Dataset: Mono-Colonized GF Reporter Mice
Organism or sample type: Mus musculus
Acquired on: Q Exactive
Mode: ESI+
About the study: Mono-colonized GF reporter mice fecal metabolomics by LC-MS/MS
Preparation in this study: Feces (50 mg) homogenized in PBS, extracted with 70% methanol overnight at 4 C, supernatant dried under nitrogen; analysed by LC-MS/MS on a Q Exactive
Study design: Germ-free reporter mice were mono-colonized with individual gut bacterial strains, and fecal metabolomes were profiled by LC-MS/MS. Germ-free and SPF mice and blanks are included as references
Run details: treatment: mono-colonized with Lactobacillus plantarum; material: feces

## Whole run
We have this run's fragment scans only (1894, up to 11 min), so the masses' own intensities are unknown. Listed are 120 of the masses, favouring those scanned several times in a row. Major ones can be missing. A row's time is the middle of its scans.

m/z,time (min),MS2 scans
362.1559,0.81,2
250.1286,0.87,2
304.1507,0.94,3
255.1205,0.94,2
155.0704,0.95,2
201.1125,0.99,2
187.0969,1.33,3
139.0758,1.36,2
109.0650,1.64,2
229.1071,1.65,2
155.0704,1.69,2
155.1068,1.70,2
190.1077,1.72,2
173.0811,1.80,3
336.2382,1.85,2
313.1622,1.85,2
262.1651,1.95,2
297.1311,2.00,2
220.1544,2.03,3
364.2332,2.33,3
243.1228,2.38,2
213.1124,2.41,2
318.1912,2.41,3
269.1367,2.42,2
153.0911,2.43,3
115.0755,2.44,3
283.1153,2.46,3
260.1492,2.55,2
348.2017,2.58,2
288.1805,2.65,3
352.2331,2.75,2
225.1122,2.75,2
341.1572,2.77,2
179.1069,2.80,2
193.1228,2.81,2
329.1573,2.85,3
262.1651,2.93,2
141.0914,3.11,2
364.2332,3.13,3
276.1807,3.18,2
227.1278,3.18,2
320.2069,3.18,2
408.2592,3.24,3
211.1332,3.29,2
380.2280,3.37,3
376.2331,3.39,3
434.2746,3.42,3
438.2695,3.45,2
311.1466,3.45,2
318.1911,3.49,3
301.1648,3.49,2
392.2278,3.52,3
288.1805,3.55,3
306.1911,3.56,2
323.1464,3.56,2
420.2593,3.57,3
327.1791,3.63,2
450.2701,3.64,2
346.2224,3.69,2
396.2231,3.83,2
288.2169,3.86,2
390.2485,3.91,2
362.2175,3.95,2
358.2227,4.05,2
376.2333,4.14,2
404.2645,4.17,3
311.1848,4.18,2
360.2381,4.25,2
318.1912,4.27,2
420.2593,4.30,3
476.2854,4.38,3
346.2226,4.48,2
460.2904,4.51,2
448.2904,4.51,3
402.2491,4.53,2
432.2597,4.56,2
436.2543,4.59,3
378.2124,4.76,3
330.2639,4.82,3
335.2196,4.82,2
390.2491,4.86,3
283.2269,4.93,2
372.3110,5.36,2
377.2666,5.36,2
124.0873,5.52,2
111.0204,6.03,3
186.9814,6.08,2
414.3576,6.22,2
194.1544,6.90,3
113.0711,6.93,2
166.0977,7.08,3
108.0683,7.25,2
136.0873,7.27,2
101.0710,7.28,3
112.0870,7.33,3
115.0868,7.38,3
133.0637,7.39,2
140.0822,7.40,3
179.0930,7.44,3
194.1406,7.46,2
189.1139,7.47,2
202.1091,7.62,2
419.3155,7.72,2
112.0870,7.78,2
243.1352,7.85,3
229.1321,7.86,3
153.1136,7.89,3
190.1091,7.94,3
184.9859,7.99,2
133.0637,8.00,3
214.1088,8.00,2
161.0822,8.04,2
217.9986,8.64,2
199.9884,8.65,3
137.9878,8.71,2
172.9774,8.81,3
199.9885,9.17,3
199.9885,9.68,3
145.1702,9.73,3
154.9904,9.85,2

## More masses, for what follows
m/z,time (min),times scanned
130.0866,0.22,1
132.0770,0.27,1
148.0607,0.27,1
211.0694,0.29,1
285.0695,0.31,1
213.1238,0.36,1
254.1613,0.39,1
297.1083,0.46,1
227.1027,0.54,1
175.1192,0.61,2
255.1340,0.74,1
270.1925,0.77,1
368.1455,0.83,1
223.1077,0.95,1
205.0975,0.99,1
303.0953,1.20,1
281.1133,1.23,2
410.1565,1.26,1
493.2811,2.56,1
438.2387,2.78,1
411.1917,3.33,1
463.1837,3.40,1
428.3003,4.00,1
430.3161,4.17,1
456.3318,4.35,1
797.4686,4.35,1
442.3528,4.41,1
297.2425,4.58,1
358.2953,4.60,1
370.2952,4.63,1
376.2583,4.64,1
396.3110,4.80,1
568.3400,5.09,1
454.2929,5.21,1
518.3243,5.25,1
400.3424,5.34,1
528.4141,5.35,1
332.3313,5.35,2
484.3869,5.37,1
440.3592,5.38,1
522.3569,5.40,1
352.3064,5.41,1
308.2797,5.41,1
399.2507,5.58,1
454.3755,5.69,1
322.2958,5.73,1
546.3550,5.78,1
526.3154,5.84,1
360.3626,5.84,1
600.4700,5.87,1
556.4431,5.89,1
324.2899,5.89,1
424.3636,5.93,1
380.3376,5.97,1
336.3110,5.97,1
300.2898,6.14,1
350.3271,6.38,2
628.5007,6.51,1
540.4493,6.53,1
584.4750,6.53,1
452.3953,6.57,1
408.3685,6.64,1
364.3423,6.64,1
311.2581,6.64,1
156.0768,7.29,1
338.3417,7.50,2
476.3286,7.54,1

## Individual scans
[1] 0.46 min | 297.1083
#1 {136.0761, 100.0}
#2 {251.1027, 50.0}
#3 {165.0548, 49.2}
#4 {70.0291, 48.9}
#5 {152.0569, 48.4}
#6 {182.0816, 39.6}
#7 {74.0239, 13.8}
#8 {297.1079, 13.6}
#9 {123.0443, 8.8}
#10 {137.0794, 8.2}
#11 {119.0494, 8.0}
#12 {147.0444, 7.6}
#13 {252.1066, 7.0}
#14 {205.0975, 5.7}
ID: Tentatively NC(CC(=O)NC(Cc1ccc(O)cc1)C(=O)O)C(=O)O (C13H16N2O6, [M+H]+). Confidence 0.62.
Chance of each structure for C13H16N2O6 [M+H]+:
NC(CC(=O)NC(Cc1ccc(O)cc1)C(=O)O)C(=O)O 0.62
Aspartyltyrosine, NC(CC(=O)O)C(=O)NC(Cc1ccc(O)cc1)C(=O)O 0.09
other 0.29
Peak formulas, by exact mass:
70.0291 = C3H4NO+
74.0239 = C2H4NO2+
119.0494 = C8H7O+ loss of C5H10N2O5
123.0443 = C7H7O2+ loss of C6H10N2O4
136.0761 = C8H10NO+ loss of C5H7NO5
147.0444 = C9H7O2+ loss of C4H10N2O4
165.0548 = C9H9O3+ loss of C4H8N2O3
182.0816 = C9H12NO3+ loss of C4H5NO3
205.0975 = C11H13N2O2+ loss of C2H4O4
251.1027 = C12H15N2O4+ loss of CH2O2
297.1079 = precursor

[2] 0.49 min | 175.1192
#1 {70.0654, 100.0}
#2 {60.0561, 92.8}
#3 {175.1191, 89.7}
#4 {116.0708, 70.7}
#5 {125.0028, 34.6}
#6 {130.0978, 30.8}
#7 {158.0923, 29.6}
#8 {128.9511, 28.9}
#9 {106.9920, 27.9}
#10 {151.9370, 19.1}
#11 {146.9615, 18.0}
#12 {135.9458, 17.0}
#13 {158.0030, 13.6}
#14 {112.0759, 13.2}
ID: [M+H]+ of C6H14N4O2, probably Arginine, NC(N)=NCCCC(N)C(=O)O. Confidence 0.80. Class: Carboxylic acids and derivatives.
Chance of each structure for C6H14N4O2 [M+H]+:
Arginine, NC(N)=NCCCC(N)C(=O)O 0.80
other 0.20
Peak formulas, by exact mass:
70.0654 = C4H8N+ loss of C2H7N3O2
116.0708 = C5H10NO2+ (*CCCC(N)C(=O)O)
130.0978 = C5H12N3O+ loss of CH3NO
158.0923 = C6H12N3O2+ loss of NH3
175.1191 = precursor

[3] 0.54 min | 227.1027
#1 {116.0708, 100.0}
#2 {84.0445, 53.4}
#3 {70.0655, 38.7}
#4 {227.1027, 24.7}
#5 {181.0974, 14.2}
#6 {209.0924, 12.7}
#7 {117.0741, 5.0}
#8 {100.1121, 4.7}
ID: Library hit: PyroGlu-Pro; C10H14N2O4; [M+H]+; O=C1CCC(C(=O)N2CCCC2C(=O)O)N1. Compound class: Carboxylic acids and derivatives.
Peak formulas, by exact mass:
70.0655 = C4H8N+ pyrrolinium (proline/pyrrolidine immonium)
84.0445 = C4H6NO+ (*C1CCC(=O)N1)
116.0708 = C5H10NO2+ loss of C5H5NO2
181.0974 = C9H13N2O2+ loss of CH2O2
209.0924 = C10H13N2O3+ loss of H2O
227.1027 = precursor

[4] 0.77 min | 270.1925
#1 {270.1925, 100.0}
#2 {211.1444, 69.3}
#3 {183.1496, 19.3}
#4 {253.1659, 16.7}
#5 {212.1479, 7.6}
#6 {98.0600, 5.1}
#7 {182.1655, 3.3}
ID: [M+H]+ of C12H23N5O2; a weak lead is cyclo(L-Leu-Arg), CC(C)CC1NC(=O)C(CCCNC(=N)N)NC1=O or something close to it. Confidence 0.51. Class: Carboxylic acids and derivatives.
Chance of each structure for C12H23N5O2 [M+H]+:
cyclo(L-Leu-Arg), CC(C)CC1NC(=O)C(CCCNC(=N)N)NC1=O 0.36
CCC(C)C1NC(=O)C(CCCNC(=N)N)NC1=O (in silico) 0.08
other 0.56
Peak formulas, by exact mass:
98.0600 = C5H8NO+ loss of C7H16N4O
182.1655 = C10H20N3+ loss of C2H4N2O2
183.1496 = C10H19N2O+ loss of C2H5N3O
211.1444 = C11H19N2O2+ loss of CH5N3
253.1659 = C12H21N4O2+ loss of NH3
270.1925 = precursor

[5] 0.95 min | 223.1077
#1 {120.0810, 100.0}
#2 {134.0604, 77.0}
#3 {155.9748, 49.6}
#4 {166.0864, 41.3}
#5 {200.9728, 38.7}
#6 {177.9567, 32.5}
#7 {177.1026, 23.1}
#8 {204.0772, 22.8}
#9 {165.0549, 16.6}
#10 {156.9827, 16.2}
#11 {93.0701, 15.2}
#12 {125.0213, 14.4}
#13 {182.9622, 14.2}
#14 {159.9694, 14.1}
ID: [M+H]+ of C11H14N2O3; probably Glycyl-phenylalanine, NCC(=O)NC(Cc1ccccc1)C(=O)O or a near isomer. Confidence 0.84. Class: Carboxylic acids and derivatives.
Peak formulas, by exact mass:
93.0701 = C7H9+ loss of C4H6N2O3
120.0810 = C8H10N+ loss of C3H5NO3
134.0604 = C8H8NO+ loss of C3H7NO2
165.0549 = C9H9O3+ loss of C2H6N2
166.0864 = C9H12NO2+ loss of C2H3NO
177.1026 = C10H13N2O+ loss of CH2O2

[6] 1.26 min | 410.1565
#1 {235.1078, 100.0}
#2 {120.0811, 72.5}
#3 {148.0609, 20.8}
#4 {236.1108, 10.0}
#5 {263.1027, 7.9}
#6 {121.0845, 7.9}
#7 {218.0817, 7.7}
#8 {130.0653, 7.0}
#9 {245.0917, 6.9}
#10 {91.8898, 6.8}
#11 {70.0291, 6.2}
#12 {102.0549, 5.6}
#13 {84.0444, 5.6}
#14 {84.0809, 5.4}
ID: [M+H]+ of C18H23N3O8; a weak lead is Asp-Phe-Glu, NC(CC(=O)O)C(=O)NC(Cc1ccccc1)C(=O)NC(CCC(=O)O)C(=O)O or something close to it. Confidence 0.62.
Peak formulas, by exact mass:
70.0291 = C3H4NO+
84.0444 = C4H6NO+
84.0809 = C5H10N+
102.0549 = C4H8NO2+
120.0811 = C8H10N+
130.0653 = C9H8N+
148.0609 = C5H10NO4+
218.0817 = C12H12NO3+ loss of C6H12N2O5
235.1078 = C12H15N2O3+ loss of C6H9NO5
245.0917 = C13H13N2O3+ loss of C5H11NO5
263.1027 = C13H15N2O4+ loss of C5H9NO4

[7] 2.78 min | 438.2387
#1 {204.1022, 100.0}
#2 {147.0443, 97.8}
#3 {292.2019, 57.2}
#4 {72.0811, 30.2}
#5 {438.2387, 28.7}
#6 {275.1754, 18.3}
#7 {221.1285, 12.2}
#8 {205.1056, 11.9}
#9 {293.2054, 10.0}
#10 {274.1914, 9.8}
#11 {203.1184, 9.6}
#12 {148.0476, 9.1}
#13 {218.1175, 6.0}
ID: Dicoumaroyl Spermidine, C25H31N3O4, [M+H]+, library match (level 2). SMILES O=C(C=Cc1ccc(O)cc1)NCCCCNCCCNC(=O)C=Cc1ccc(O)cc1. (Benzenoids / Benzene and substituted derivatives).
Peak formulas, by exact mass:
72.0811 = C4H10N+
147.0443 = C9H7O2+ coumaroyl acylium
203.1184 = C12H15N2O+
204.1022 = C12H14NO2+ (*CCCNC(=O)C=Cc1ccc(O)cc1)
221.1285 = C12H17N2O2+ (*NCCCNC(=O)C=Cc1ccc(O)cc1)
274.1914 = C16H24N3O+ loss of C9H8O3
275.1754 = C16H23N2O2+ loss of C9H9NO2
292.2019 = C16H26N3O2+ loss of C9H6O2
438.2387 = precursor

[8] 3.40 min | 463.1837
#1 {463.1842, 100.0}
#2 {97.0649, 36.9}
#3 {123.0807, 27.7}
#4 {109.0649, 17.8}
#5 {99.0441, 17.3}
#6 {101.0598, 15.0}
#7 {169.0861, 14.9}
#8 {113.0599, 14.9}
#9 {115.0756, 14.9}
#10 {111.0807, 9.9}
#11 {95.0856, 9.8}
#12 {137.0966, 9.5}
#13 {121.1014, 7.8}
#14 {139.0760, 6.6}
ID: Tentatively Diferuloyl putrescine, COc1cc(C=CC(=O)NCCCCNC(=O)C=Cc2ccc(O)c(OC)c2)ccc1O (C24H28N2O6, [M+Na]+). This ion alone may not settle the call. Confidence 0.65.
Peak formulas, by exact mass:
95.0856 = C7H11+
97.0649 = C6H9O+
99.0441 = C5H7O2+
101.0598 = C5H9O2+
109.0649 = C7H9O+
111.0807 = C7H11O+
113.0599 = C6H9O2+
115.0756 = C6H11O2+
137.0966 = C9H13O+
139.0760 = C8H11O2+
169.0861 = C9H13O3+
463.1842 = precursor

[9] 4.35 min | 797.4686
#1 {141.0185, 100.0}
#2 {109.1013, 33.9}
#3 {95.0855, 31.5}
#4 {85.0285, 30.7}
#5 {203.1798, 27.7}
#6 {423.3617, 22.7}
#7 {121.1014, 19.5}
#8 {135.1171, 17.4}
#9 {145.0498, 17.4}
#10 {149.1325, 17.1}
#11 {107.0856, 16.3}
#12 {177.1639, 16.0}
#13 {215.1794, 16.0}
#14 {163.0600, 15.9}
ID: [M+H]+ of C42H68O14; a weak lead is Soyasaponin III, CC1(C)CC(O)C2(C)CCC3(C)C(=CCC4C5(C)CCC(OC6OC(C(=O)O)C(O)C(O)C6OC6OC(CO)C(O)C(O)C6O)C(C)(CO)C5CCC43C)C2C1 or something close to it. Confidence 0.52.
Chance of each structure for C42H68O14 [M+H]+:
Soyasaponin III, CC1(C)CC(O)C2(C)CCC3(C)C(=CCC4C5(C)CCC(OC6OC(C(=O)O)C(O)C(O)C6OC6OC(CO)C(O)C(O)C6O)C(C)(CO)C5CCC43C)C2C1 0.29
other 0.71
Peak formulas, by exact mass:
85.0285 = C4H5O2+
95.0855 = C7H11+
107.0856 = C8H11+
109.1013 = C8H13+
135.1171 = C10H15+
141.0185 = C6H5O4+
145.0498 = C6H9O4+
149.1325 = C11H17+
163.0600 = C6H11O5+
177.1639 = C13H21+
203.1798 = C15H23+
215.1794 = C16H23+
423.3617 = C30H47O+

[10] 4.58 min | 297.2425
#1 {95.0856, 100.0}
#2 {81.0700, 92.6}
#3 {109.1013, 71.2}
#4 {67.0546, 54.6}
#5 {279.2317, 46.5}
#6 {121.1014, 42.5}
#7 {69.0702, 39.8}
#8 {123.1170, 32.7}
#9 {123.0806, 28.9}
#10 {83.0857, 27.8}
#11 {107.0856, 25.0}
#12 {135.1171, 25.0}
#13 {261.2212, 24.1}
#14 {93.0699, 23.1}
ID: A weak lead: FA 18:1;O2, C18H34O4, [M+H-H2O]+. Confidence 0.55.
Peak formulas, by exact mass:
67.0546 = C5H7+
69.0702 = C5H9+
81.0700 = C6H9+
83.0857 = C6H11+
93.0699 = C7H9+
95.0856 = C7H11+
107.0856 = C8H11+ loss of C10H22O3
109.1013 = C8H13+ loss of C10H20O3
123.1170 = C9H15+ loss of C9H18O3
135.1171 = C10H15+ loss of C8H18O3
261.2212 = C18H29O+ loss of 2 H2O
279.2317 = C18H31O2+ loss of H2O

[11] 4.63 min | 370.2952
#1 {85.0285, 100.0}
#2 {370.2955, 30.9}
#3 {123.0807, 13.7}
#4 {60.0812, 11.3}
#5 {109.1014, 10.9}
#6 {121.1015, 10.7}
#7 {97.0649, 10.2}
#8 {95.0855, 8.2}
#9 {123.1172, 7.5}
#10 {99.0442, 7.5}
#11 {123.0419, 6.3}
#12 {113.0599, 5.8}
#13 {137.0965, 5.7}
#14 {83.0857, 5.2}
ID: CAR 14:1, C21H39NO4, [M+H]+; acylcarnitine by its class-specific fragments.
Peak formulas, by exact mass:
60.0812 = C3H10N+
83.0857 = C6H11+
85.0285 = C4H5O2+
95.0855 = C7H11+
97.0649 = C6H9O+
99.0442 = C5H7O2+
109.1014 = C8H13+
113.0599 = C6H9O2+
123.1172 = C9H15+
137.0965 = C9H13O+
370.2955 = precursor

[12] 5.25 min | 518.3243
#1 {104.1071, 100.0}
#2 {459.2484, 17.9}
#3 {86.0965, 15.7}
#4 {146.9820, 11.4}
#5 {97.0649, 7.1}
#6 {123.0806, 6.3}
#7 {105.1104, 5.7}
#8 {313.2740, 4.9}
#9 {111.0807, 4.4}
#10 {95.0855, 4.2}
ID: [M+Na]+ of C24H50NO7P. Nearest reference: LPC 16:0; the fit is partial. Branching and the place of the chain on the backbone are not determined. (lysophosphatidylcholine).
Peak formulas, by exact mass:
86.0965 = C5H12N+
95.0855 = C7H11+
104.1071 = C5H14NO+
146.9820 = C2H5NaO4P+
313.2740 = C19H37O3+
459.2484 = C21H41NaO7P+ loss of C3H9N

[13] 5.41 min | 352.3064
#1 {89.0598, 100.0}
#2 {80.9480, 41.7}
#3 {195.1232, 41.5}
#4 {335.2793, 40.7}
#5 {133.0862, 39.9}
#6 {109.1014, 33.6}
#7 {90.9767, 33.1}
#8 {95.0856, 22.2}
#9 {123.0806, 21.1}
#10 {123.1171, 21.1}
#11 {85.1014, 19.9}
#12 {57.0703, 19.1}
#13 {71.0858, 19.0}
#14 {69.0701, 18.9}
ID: [M+NH4]+ of C18H38O5; a weak lead is 2-[2-[2-(2-decoxyethoxy)ethoxy]ethoxy]ethanol, CCCCCCCCCCOCCOCCOCCOCCO or something close to it. Confidence 0.55. Class: Organooxygen compounds.
Peak formulas, by exact mass:
57.0703 = C4H9+
69.0701 = C5H9+
71.0858 = C5H11+
85.1014 = C6H13+
95.0856 = C7H11+
109.1014 = C8H13+
123.1171 = C9H15+
195.1232 = C8H19O5+ loss of C10H23N
335.2793 = C18H39O5+ loss of NH3

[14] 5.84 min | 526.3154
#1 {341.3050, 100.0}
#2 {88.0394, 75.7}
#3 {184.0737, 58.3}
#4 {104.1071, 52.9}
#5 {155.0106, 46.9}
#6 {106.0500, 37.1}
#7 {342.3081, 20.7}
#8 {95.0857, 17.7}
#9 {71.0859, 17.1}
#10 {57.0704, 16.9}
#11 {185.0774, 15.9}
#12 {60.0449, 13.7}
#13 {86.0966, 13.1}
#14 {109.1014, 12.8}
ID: A weak lead: LPS 18:0, C24H48NO9P, [M+H]+. Confidence 0.91.
Peak formulas, by exact mass:
57.0704 = C4H9+
60.0449 = C2H6NO+
71.0859 = C5H11+
86.0966 = C5H12N+
88.0394 = C3H6NO2+
95.0857 = C7H11+
104.1071 = C5H14NO+
106.0500 = C3H8NO3+
109.1014 = C8H13+
155.0106 = C3H8O5P+
184.0737 = C5H15NO4P+
341.3050 = C21H41O3+ loss of C3H8NO6P

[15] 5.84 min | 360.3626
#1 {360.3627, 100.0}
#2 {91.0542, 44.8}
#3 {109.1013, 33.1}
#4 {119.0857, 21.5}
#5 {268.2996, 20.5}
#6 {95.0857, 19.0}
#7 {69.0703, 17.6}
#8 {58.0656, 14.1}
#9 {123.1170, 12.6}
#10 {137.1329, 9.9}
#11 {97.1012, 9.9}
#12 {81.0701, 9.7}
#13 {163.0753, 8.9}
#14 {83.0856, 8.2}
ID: [M]+ of C25H46N; probably Cetalkonium, CCCCCCCCCCCCCCCC[N+](C)(C)Cc1ccccc1 or a near isomer. Confidence 0.77. Class: Benzene and substituted derivatives.
Peak formulas, by exact mass:
58.0656 = C3H8N+
69.0703 = C5H9+
81.0701 = C6H9+
83.0856 = C6H11+
91.0542 = C7H7+
95.0857 = C7H11+
97.1012 = C7H13+
109.1013 = C8H13+
119.0857 = C9H11+
123.1170 = C9H15+
137.1329 = C10H17+
268.2996 = C18H38N+ loss of C7H8
360.3627 = precursor

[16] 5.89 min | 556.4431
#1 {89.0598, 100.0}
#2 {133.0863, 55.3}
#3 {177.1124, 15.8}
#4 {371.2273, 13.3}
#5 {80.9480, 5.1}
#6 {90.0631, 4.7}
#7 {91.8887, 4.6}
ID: [M+NH4]+ of C28H58O9; probably Octaethylene glycol monododecyl ether, CCCCCCCCCCCCOCCOCCOCCOCCOCCOCCOCCOCCO or a near isomer. Confidence 0.73. Class: Organooxygen compounds.
Peak formulas, by exact mass:
89.0598 = C4H9O2+
133.0863 = C6H13O3+
177.1124 = C8H17O4+
371.2273 = C16H35O9+ loss of C12H27N

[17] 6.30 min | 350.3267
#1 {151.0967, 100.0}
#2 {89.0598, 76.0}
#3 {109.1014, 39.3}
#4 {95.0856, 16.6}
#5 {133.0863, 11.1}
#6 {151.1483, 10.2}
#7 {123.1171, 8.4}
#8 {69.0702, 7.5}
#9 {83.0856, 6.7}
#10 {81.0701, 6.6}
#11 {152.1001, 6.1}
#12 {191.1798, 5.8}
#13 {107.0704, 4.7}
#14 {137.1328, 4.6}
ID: [M+NH4]+ of C19H40O4; a weak lead is 2-[2-(2-tridecoxyethoxy)ethoxy]ethanol, CCCCCCCCCCCCCOCCOCCOCCO or something close to it. Confidence 0.51. Class: Organooxygen compounds.
Chance of each structure for C19H40O4 [M+NH4]+:
2-[2-(2-tridecoxyethoxy)ethoxy]ethanol, CCCCCCCCCCCCCOCCOCCOCCO 0.38
2-[2-(2-tridecan-2-yloxyethoxy)ethoxy]ethanol, CCCCCCCCCCCC(C)OCCOCCOCCO 0.05
2-[2-[2-(11-methyldodecoxy)ethoxy]ethoxy]ethanol, CC(C)CCCCCCCCCCOCCOCCOCCO 0.04
other 0.53
Peak formulas, by exact mass:
69.0702 = C5H9+
81.0701 = C6H9+
83.0856 = C6H11+
95.0856 = C7H11+
107.0704 = C4H11O3+
109.1014 = C8H13+
123.1171 = C9H15+
137.1328 = C10H17+
151.0967 = C6H15O4+ loss of C13H29N
151.1483 = C11H19+
191.1798 = C14H23+

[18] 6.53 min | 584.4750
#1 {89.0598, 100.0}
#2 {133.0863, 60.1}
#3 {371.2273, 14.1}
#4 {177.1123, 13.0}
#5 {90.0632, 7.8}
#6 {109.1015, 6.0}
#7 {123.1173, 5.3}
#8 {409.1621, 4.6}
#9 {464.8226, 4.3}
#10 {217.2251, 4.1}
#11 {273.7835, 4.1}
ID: [M+NH4]+ of C30H62O9; a weak lead is CCCCCCCCCCCCCCOCCOCCOCCOCCOCCOCCOCCOCCO or something close to it. Confidence 0.58. Class: Organooxygen compounds.
Peak formulas, by exact mass:
89.0598 = C4H9O2+
109.1015 = C8H13+
123.1173 = C9H15+
133.0863 = C6H13O3+
177.1123 = C8H17O4+
371.2273 = C16H35O9+

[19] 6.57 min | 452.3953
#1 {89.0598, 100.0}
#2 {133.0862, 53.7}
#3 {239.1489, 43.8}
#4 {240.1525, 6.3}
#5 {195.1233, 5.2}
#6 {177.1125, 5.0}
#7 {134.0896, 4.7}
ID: [M+NH4]+ of C24H50O6; probably CCCCCCCCCCCCCCOCCOCCOCCOCCOCCO or a near isomer. Confidence 0.73. Class: Organooxygen compounds.
Peak formulas, by exact mass:
195.1233 = C8H19O5+
239.1489 = C10H23O6+

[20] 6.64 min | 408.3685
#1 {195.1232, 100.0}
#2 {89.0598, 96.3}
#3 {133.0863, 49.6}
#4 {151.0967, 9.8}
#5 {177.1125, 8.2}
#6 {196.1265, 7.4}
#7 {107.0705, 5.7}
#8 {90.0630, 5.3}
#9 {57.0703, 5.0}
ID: [M+NH4]+ of C22H46O5; a weak lead is 2-[2-[2-(2-tetradecoxyethoxy)ethoxy]ethoxy]ethanol, CCCCCCCCCCCCCCOCCOCCOCCOCCO or something close to it. Confidence 0.63. Class: Organooxygen compounds.
Peak formulas, by exact mass:
57.0703 = C4H9+
107.0705 = C4H11O3+
151.0967 = C6H15O4+
195.1232 = C8H19O5+

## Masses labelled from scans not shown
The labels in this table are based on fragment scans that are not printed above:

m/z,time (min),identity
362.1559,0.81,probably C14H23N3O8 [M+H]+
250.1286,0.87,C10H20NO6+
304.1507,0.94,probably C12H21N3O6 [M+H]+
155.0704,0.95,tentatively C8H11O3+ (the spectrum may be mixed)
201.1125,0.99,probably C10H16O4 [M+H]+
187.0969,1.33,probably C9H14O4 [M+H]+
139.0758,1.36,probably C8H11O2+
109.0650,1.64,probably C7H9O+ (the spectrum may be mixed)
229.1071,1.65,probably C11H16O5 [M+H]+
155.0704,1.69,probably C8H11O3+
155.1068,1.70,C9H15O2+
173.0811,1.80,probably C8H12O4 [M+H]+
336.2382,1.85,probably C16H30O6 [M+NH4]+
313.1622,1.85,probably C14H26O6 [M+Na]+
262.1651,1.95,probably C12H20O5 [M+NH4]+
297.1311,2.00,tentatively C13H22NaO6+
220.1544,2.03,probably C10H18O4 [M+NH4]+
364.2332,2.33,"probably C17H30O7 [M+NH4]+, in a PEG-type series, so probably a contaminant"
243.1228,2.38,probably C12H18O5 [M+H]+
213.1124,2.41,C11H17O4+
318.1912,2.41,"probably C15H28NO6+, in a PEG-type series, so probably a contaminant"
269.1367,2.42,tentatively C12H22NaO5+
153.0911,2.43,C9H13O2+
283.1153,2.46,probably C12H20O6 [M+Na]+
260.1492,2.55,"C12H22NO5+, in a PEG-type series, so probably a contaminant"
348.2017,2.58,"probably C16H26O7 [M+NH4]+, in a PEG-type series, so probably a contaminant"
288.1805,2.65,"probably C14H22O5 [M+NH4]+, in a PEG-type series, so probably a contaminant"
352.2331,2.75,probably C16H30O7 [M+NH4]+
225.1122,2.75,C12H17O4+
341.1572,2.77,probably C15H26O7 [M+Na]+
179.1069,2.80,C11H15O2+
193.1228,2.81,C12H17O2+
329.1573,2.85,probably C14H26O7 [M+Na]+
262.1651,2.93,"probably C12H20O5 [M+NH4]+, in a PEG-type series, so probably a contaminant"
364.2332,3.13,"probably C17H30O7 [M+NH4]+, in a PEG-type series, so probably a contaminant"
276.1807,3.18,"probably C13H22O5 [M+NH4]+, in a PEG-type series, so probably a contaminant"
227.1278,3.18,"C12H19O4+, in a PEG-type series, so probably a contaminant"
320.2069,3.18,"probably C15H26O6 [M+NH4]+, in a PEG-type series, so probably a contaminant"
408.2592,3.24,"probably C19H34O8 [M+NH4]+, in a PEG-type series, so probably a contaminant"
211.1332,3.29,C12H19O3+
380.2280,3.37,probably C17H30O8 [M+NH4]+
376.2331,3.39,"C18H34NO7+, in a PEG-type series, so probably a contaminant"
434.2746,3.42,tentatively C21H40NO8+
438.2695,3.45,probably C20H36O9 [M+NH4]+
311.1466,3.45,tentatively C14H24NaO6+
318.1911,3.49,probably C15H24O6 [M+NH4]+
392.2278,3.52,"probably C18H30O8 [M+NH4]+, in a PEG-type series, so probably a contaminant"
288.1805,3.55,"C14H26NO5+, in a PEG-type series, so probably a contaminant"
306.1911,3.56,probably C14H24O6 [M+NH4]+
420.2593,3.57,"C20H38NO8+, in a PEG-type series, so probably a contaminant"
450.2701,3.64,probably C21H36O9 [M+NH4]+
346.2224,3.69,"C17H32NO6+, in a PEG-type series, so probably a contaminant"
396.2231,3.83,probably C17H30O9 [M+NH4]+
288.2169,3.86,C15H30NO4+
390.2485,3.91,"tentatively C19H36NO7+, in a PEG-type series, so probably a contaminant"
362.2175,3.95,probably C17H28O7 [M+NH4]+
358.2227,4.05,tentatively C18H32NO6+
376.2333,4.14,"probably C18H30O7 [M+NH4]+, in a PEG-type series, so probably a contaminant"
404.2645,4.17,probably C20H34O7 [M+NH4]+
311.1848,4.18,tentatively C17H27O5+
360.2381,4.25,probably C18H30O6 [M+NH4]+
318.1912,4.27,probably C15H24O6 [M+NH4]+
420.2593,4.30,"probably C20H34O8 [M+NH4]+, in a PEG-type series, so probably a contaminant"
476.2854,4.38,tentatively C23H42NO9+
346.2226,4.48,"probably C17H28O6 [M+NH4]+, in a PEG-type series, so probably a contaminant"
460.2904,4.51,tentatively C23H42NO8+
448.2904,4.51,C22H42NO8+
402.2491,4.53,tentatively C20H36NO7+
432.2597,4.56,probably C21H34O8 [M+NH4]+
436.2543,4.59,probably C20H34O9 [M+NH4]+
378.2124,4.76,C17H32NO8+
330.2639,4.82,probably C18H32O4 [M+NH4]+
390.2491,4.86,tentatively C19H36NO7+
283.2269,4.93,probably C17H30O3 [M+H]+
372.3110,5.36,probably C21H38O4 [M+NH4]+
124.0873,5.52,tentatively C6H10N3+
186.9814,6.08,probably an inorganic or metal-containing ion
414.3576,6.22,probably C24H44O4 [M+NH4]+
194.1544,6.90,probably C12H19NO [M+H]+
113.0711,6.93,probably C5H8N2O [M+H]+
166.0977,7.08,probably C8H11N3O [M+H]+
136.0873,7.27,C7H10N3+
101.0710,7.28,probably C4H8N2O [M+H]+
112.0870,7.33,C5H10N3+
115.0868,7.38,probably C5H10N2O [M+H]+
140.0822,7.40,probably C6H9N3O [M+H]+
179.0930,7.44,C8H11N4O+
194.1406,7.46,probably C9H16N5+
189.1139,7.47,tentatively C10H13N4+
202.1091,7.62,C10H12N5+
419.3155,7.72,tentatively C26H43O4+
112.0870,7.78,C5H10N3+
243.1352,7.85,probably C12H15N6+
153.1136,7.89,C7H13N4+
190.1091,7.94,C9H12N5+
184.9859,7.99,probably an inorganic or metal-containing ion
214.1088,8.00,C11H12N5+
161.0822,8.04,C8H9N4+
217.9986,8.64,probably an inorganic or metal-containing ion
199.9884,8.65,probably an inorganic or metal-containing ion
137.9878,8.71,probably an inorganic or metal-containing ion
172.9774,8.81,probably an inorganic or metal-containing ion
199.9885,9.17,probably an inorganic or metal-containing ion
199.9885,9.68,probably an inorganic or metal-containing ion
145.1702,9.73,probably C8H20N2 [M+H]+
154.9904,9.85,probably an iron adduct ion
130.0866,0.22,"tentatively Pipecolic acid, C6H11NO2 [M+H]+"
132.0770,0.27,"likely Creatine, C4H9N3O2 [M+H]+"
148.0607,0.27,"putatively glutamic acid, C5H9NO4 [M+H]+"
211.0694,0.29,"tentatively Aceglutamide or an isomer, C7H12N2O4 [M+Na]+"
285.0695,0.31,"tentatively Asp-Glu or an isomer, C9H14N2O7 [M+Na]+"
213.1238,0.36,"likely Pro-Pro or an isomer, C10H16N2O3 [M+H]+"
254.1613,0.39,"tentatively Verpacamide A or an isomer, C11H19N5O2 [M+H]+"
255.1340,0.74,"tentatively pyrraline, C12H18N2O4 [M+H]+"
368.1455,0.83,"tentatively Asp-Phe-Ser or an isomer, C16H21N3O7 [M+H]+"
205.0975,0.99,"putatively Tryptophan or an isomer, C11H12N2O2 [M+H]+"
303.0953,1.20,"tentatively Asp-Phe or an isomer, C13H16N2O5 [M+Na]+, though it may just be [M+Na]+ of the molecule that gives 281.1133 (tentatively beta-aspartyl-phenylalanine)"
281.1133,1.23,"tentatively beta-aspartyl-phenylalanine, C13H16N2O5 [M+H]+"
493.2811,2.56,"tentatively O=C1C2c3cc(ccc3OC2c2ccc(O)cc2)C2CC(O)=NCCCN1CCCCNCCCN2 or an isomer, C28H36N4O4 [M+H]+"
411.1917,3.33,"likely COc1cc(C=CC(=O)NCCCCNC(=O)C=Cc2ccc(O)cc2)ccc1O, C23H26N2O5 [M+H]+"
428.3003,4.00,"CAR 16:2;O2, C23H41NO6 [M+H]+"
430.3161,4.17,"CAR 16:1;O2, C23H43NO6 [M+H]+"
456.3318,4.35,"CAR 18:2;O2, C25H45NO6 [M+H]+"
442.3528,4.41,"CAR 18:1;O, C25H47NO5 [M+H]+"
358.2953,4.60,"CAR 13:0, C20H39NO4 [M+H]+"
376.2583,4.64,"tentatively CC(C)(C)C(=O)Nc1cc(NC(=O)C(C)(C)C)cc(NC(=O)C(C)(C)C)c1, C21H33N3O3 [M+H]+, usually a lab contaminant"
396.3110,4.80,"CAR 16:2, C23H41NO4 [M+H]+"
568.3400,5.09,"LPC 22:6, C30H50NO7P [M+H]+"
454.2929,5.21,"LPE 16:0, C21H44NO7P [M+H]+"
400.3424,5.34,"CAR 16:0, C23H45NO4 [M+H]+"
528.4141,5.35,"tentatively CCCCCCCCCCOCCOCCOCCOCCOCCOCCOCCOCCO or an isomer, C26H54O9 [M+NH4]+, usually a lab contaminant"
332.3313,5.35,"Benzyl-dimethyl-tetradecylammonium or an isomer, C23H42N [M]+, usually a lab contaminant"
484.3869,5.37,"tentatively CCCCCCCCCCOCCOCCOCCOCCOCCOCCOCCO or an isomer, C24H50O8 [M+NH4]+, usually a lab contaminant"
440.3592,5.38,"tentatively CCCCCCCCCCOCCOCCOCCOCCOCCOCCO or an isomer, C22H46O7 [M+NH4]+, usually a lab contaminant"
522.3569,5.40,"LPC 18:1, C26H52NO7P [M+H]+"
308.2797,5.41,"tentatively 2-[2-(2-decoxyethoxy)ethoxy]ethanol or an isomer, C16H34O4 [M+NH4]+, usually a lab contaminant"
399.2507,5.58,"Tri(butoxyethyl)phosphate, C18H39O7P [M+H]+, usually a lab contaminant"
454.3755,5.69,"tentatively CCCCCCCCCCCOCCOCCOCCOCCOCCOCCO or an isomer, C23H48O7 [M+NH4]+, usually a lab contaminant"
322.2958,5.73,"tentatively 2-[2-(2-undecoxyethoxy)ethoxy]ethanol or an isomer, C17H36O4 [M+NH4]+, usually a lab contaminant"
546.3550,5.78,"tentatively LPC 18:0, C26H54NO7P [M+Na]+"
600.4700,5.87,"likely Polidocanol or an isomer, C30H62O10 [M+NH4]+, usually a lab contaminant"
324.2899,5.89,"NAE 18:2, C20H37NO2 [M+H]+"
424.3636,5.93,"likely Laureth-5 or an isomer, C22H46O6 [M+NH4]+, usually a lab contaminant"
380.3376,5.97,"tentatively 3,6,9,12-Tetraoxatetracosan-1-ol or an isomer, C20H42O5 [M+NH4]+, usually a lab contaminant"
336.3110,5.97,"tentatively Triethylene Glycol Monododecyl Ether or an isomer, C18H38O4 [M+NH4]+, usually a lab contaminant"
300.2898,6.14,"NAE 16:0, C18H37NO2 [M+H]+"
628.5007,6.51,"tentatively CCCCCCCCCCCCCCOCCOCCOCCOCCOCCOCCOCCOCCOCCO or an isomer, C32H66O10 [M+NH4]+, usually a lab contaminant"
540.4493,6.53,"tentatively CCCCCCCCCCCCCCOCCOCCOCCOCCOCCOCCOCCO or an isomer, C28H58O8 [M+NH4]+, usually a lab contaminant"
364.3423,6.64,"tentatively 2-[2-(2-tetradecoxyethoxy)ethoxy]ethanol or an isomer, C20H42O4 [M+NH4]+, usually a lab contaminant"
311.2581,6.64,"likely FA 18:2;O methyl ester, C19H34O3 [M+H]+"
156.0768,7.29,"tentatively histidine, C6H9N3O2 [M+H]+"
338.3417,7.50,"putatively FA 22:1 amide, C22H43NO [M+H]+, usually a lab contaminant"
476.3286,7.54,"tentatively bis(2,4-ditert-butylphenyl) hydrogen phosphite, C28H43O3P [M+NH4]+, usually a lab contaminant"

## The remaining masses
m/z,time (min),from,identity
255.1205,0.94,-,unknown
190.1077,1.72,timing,probably [M+NH4]+ of the molecule that gives 173.0811 (C8H12O4)
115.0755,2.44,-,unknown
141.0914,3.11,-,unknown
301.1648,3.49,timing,probably [M+H]+ of the molecule that gives 318.1911 (C15H24O6)
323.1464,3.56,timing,probably [M+Na]+ of the molecule that gives 318.1911 (C15H24O6)
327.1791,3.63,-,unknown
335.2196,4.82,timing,probably [M+Na]+ of the molecule that gives 330.2639 (C18H32O4)
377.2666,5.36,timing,probably [M+Na]+ of the molecule that gives 372.3110 (C21H38O4)
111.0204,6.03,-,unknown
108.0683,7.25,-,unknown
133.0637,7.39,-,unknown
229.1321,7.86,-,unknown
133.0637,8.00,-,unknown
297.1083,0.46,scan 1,"tentatively NC(CC(=O)NC(Cc1ccc(O)cc1)C(=O)O)C(=O)O, C13H16N2O6 [M+H]+"
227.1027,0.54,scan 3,"putatively PyroGlu-Pro, C10H14N2O4 [M+H]+"
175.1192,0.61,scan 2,"likely Arginine, C6H14N4O2 [M+H]+"
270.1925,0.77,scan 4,"tentatively cyclo(L-Leu-Arg) or an isomer, C12H23N5O2 [M+H]+"
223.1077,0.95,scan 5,"likely Glycyl-phenylalanine or an isomer, C11H14N2O3 [M+H]+"
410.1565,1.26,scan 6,"tentatively Asp-Phe-Glu or an isomer, C18H23N3O8 [M+H]+"
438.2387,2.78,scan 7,"putatively Dicoumaroyl Spermidine, C25H31N3O4 [M+H]+"
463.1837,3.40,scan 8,"tentatively Diferuloyl putrescine, C24H28N2O6 [M+Na]+"
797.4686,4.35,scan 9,"tentatively Soyasaponin III or an isomer, C42H68O14 [M+H]+"
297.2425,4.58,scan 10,"tentatively FA 18:1;O2, C18H34O4 [M+H-H2O]+"
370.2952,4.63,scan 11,"CAR 14:1, C21H39NO4 [M+H]+"
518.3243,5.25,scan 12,"tentatively LPC 16:0 or an isomer, C24H50NO7P [M+Na]+"
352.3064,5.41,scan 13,"tentatively 2-[2-[2-(2-decoxyethoxy)ethoxy]ethoxy]ethanol or an isomer, C18H38O5 [M+NH4]+, usually a lab contaminant"
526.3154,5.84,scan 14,"tentatively LPS 18:0, C24H48NO9P [M+H]+"
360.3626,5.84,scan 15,"likely Cetalkonium or an isomer, C25H46N [M]+, usually a lab contaminant"
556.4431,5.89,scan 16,"likely Octaethylene glycol monododecyl ether or an isomer, C28H58O9 [M+NH4]+, usually a lab contaminant"
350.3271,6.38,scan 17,"tentatively 2-[2-(2-tridecoxyethoxy)ethoxy]ethanol or an isomer, C19H40O4 [M+NH4]+, usually a lab contaminant"
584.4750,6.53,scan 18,"tentatively CCCCCCCCCCCCCCOCCOCCOCCOCCOCCOCCOCCOCCO or an isomer, C30H62O9 [M+NH4]+, usually a lab contaminant"
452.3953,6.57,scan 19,"likely CCCCCCCCCCCCCCOCCOCCOCCOCCOCCO or an isomer, C24H50O6 [M+NH4]+, usually a lab contaminant"
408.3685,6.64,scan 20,"tentatively 2-[2-[2-(2-tetradecoxyethoxy)ethoxy]ethoxy]ethanol or an isomer, C22H46O5 [M+NH4]+, usually a lab contaminant"

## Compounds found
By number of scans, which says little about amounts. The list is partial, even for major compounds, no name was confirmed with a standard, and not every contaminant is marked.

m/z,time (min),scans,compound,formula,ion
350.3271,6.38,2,"tentatively 2-[2-(2-tridecoxyethoxy)ethoxy]ethanol or an isomer, usually a lab contaminant",C19H40O4,[M+NH4]+
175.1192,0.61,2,likely Arginine,C6H14N4O2,[M+H]+
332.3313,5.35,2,"Benzyl-dimethyl-tetradecylammonium or an isomer, usually a lab contaminant",C23H42N,[M]+
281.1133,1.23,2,tentatively beta-aspartyl-phenylalanine,C13H16N2O5,[M+H]+
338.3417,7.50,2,"putatively FA 22:1 amide, usually a lab contaminant",C22H43NO,[M+H]+
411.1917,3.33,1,likely COc1cc(C=CC(=O)NCCCCNC(=O)C=Cc2ccc(O)cc2)ccc1O,C23H26N2O5,[M+H]+
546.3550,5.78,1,tentatively LPC 18:0,C26H54NO7P,[M+Na]+
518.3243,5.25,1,tentatively LPC 16:0 or an isomer,C24H50NO7P,[M+Na]+
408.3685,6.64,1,"tentatively 2-[2-[2-(2-tetradecoxyethoxy)ethoxy]ethoxy]ethanol or an isomer, usually a lab contaminant",C22H46O5,[M+NH4]+
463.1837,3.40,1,tentatively Diferuloyl putrescine,C24H28N2O6,[M+Na]+
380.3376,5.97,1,"tentatively 3,6,9,12-Tetraoxatetracosan-1-ol or an isomer, usually a lab contaminant",C20H42O5,[M+NH4]+
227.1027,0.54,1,putatively PyroGlu-Pro,C10H14N2O4,[M+H]+
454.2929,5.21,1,LPE 16:0,C21H44NO7P,[M+H]+
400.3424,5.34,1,CAR 16:0,C23H45NO4,[M+H]+
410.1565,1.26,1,tentatively Asp-Phe-Glu or an isomer,C18H23N3O8,[M+H]+
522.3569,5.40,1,LPC 18:1,C26H52NO7P,[M+H]+
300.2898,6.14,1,NAE 16:0,C18H37NO2,[M+H]+
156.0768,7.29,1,tentatively histidine,C6H9N3O2,[M+H]+
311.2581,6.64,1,likely FA 18:2;O methyl ester,C19H34O3,[M+H]+
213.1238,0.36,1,likely Pro-Pro or an isomer,C10H16N2O3,[M+H]+
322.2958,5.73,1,"tentatively 2-[2-(2-undecoxyethoxy)ethoxy]ethanol or an isomer, usually a lab contaminant",C17H36O4,[M+NH4]+
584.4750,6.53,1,"tentatively CCCCCCCCCCCCCCOCCOCCOCCOCCOCCOCCOCCOCCO or an isomer, usually a lab contaminant",C30H62O9,[M+NH4]+
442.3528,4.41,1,CAR 18:1;O,C25H47NO5,[M+H]+
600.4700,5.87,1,"likely Polidocanol or an isomer, usually a lab contaminant",C30H62O10,[M+NH4]+
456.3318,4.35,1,CAR 18:2;O2,C25H45NO6,[M+H]+
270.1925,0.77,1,tentatively cyclo(L-Leu-Arg) or an isomer,C12H23N5O2,[M+H]+
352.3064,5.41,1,"tentatively 2-[2-[2-(2-decoxyethoxy)ethoxy]ethoxy]ethanol or an isomer, usually a lab contaminant",C18H38O5,[M+NH4]+
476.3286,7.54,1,"tentatively bis(2,4-ditert-butylphenyl) hydrogen phosphite, usually a lab contaminant",C28H43O3P,[M+NH4]+
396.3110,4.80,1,CAR 16:2,C23H41NO4,[M+H]+
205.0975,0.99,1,putatively Tryptophan or an isomer,C11H12N2O2,[M+H]+
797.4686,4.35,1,tentatively Soyasaponin III or an isomer,C42H68O14,[M+H]+
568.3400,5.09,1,LPC 22:6,C30H50NO7P,[M+H]+
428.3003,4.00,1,CAR 16:2;O2,C23H41NO6,[M+H]+
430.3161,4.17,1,CAR 16:1;O2,C23H43NO6,[M+H]+
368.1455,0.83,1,tentatively Asp-Phe-Ser or an isomer,C16H21N3O7,[M+H]+
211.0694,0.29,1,tentatively Aceglutamide or an isomer,C7H12N2O4,[M+Na]+
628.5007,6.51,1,"tentatively CCCCCCCCCCCCCCOCCOCCOCCOCCOCCOCCOCCOCCOCCO or an isomer, usually a lab contaminant",C32H66O10,[M+NH4]+
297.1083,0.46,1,tentatively NC(CC(=O)NC(Cc1ccc(O)cc1)C(=O)O)C(=O)O,C13H16N2O6,[M+H]+
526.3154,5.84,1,tentatively LPS 18:0,C24H48NO9P,[M+H]+
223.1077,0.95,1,likely Glycyl-phenylalanine or an isomer,C11H14N2O3,[M+H]+
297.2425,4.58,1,tentatively FA 18:1;O2,C18H34O4,[M+H-H2O]+
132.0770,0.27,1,likely Creatine,C4H9N3O2,[M+H]+
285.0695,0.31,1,tentatively Asp-Glu or an isomer,C9H14N2O7,[M+Na]+
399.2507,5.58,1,"Tri(butoxyethyl)phosphate, usually a lab contaminant",C18H39O7P,[M+H]+
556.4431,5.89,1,"likely Octaethylene glycol monododecyl ether or an isomer, usually a lab contaminant",C28H58O9,[M+NH4]+
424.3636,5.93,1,"likely Laureth-5 or an isomer, usually a lab contaminant",C22H46O6,[M+NH4]+
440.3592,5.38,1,"tentatively CCCCCCCCCCOCCOCCOCCOCCOCCOCCO or an isomer, usually a lab contaminant",C22H46O7,[M+NH4]+
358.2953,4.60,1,CAR 13:0,C20H39NO4,[M+H]+
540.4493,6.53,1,"tentatively CCCCCCCCCCCCCCOCCOCCOCCOCCOCCOCCOCCO or an isomer, usually a lab contaminant",C28H58O8,[M+NH4]+
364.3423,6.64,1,"tentatively 2-[2-(2-tetradecoxyethoxy)ethoxy]ethanol or an isomer, usually a lab contaminant",C20H42O4,[M+NH4]+
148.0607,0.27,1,putatively glutamic acid,C5H9NO4,[M+H]+
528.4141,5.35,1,"tentatively CCCCCCCCCCOCCOCCOCCOCCOCCOCCOCCOCCO or an isomer, usually a lab contaminant",C26H54O9,[M+NH4]+
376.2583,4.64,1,"tentatively CC(C)(C)C(=O)Nc1cc(NC(=O)C(C)(C)C)cc(NC(=O)C(C)(C)C)c1, usually a lab contaminant",C21H33N3O3,[M+H]+
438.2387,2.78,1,putatively Dicoumaroyl Spermidine,C25H31N3O4,[M+H]+
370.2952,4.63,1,CAR 14:1,C21H39NO4,[M+H]+
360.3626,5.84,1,"likely Cetalkonium or an isomer, usually a lab contaminant",C25H46N,[M]+
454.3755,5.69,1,"tentatively CCCCCCCCCCCOCCOCCOCCOCCOCCOCCO or an isomer, usually a lab contaminant",C23H48O7,[M+NH4]+
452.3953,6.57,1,"likely CCCCCCCCCCCCCCOCCOCCOCCOCCOCCO or an isomer, usually a lab contaminant",C24H50O6,[M+NH4]+
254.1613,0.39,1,tentatively Verpacamide A or an isomer,C11H19N5O2,[M+H]+
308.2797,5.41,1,"tentatively 2-[2-(2-decoxyethoxy)ethoxy]ethanol or an isomer, usually a lab contaminant",C16H34O4,[M+NH4]+
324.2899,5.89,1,NAE 18:2,C20H37NO2,[M+H]+
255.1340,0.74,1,tentatively pyrraline,C12H18N2O4,[M+H]+
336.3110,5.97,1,"tentatively Triethylene Glycol Monododecyl Ether or an isomer, usually a lab contaminant",C18H38O4,[M+NH4]+
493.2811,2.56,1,tentatively O=C1C2c3cc(ccc3OC2c2ccc(O)cc2)C2CC(O)=NCCCN1CCCCNCCCN2 or an isomer,C28H36N4O4,[M+H]+
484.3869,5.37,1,"tentatively CCCCCCCCCCOCCOCCOCCOCCOCCOCCOCCO or an isomer, usually a lab contaminant",C24H50O8,[M+NH4]+
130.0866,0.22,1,tentatively Pipecolic acid,C6H11NO2,[M+H]+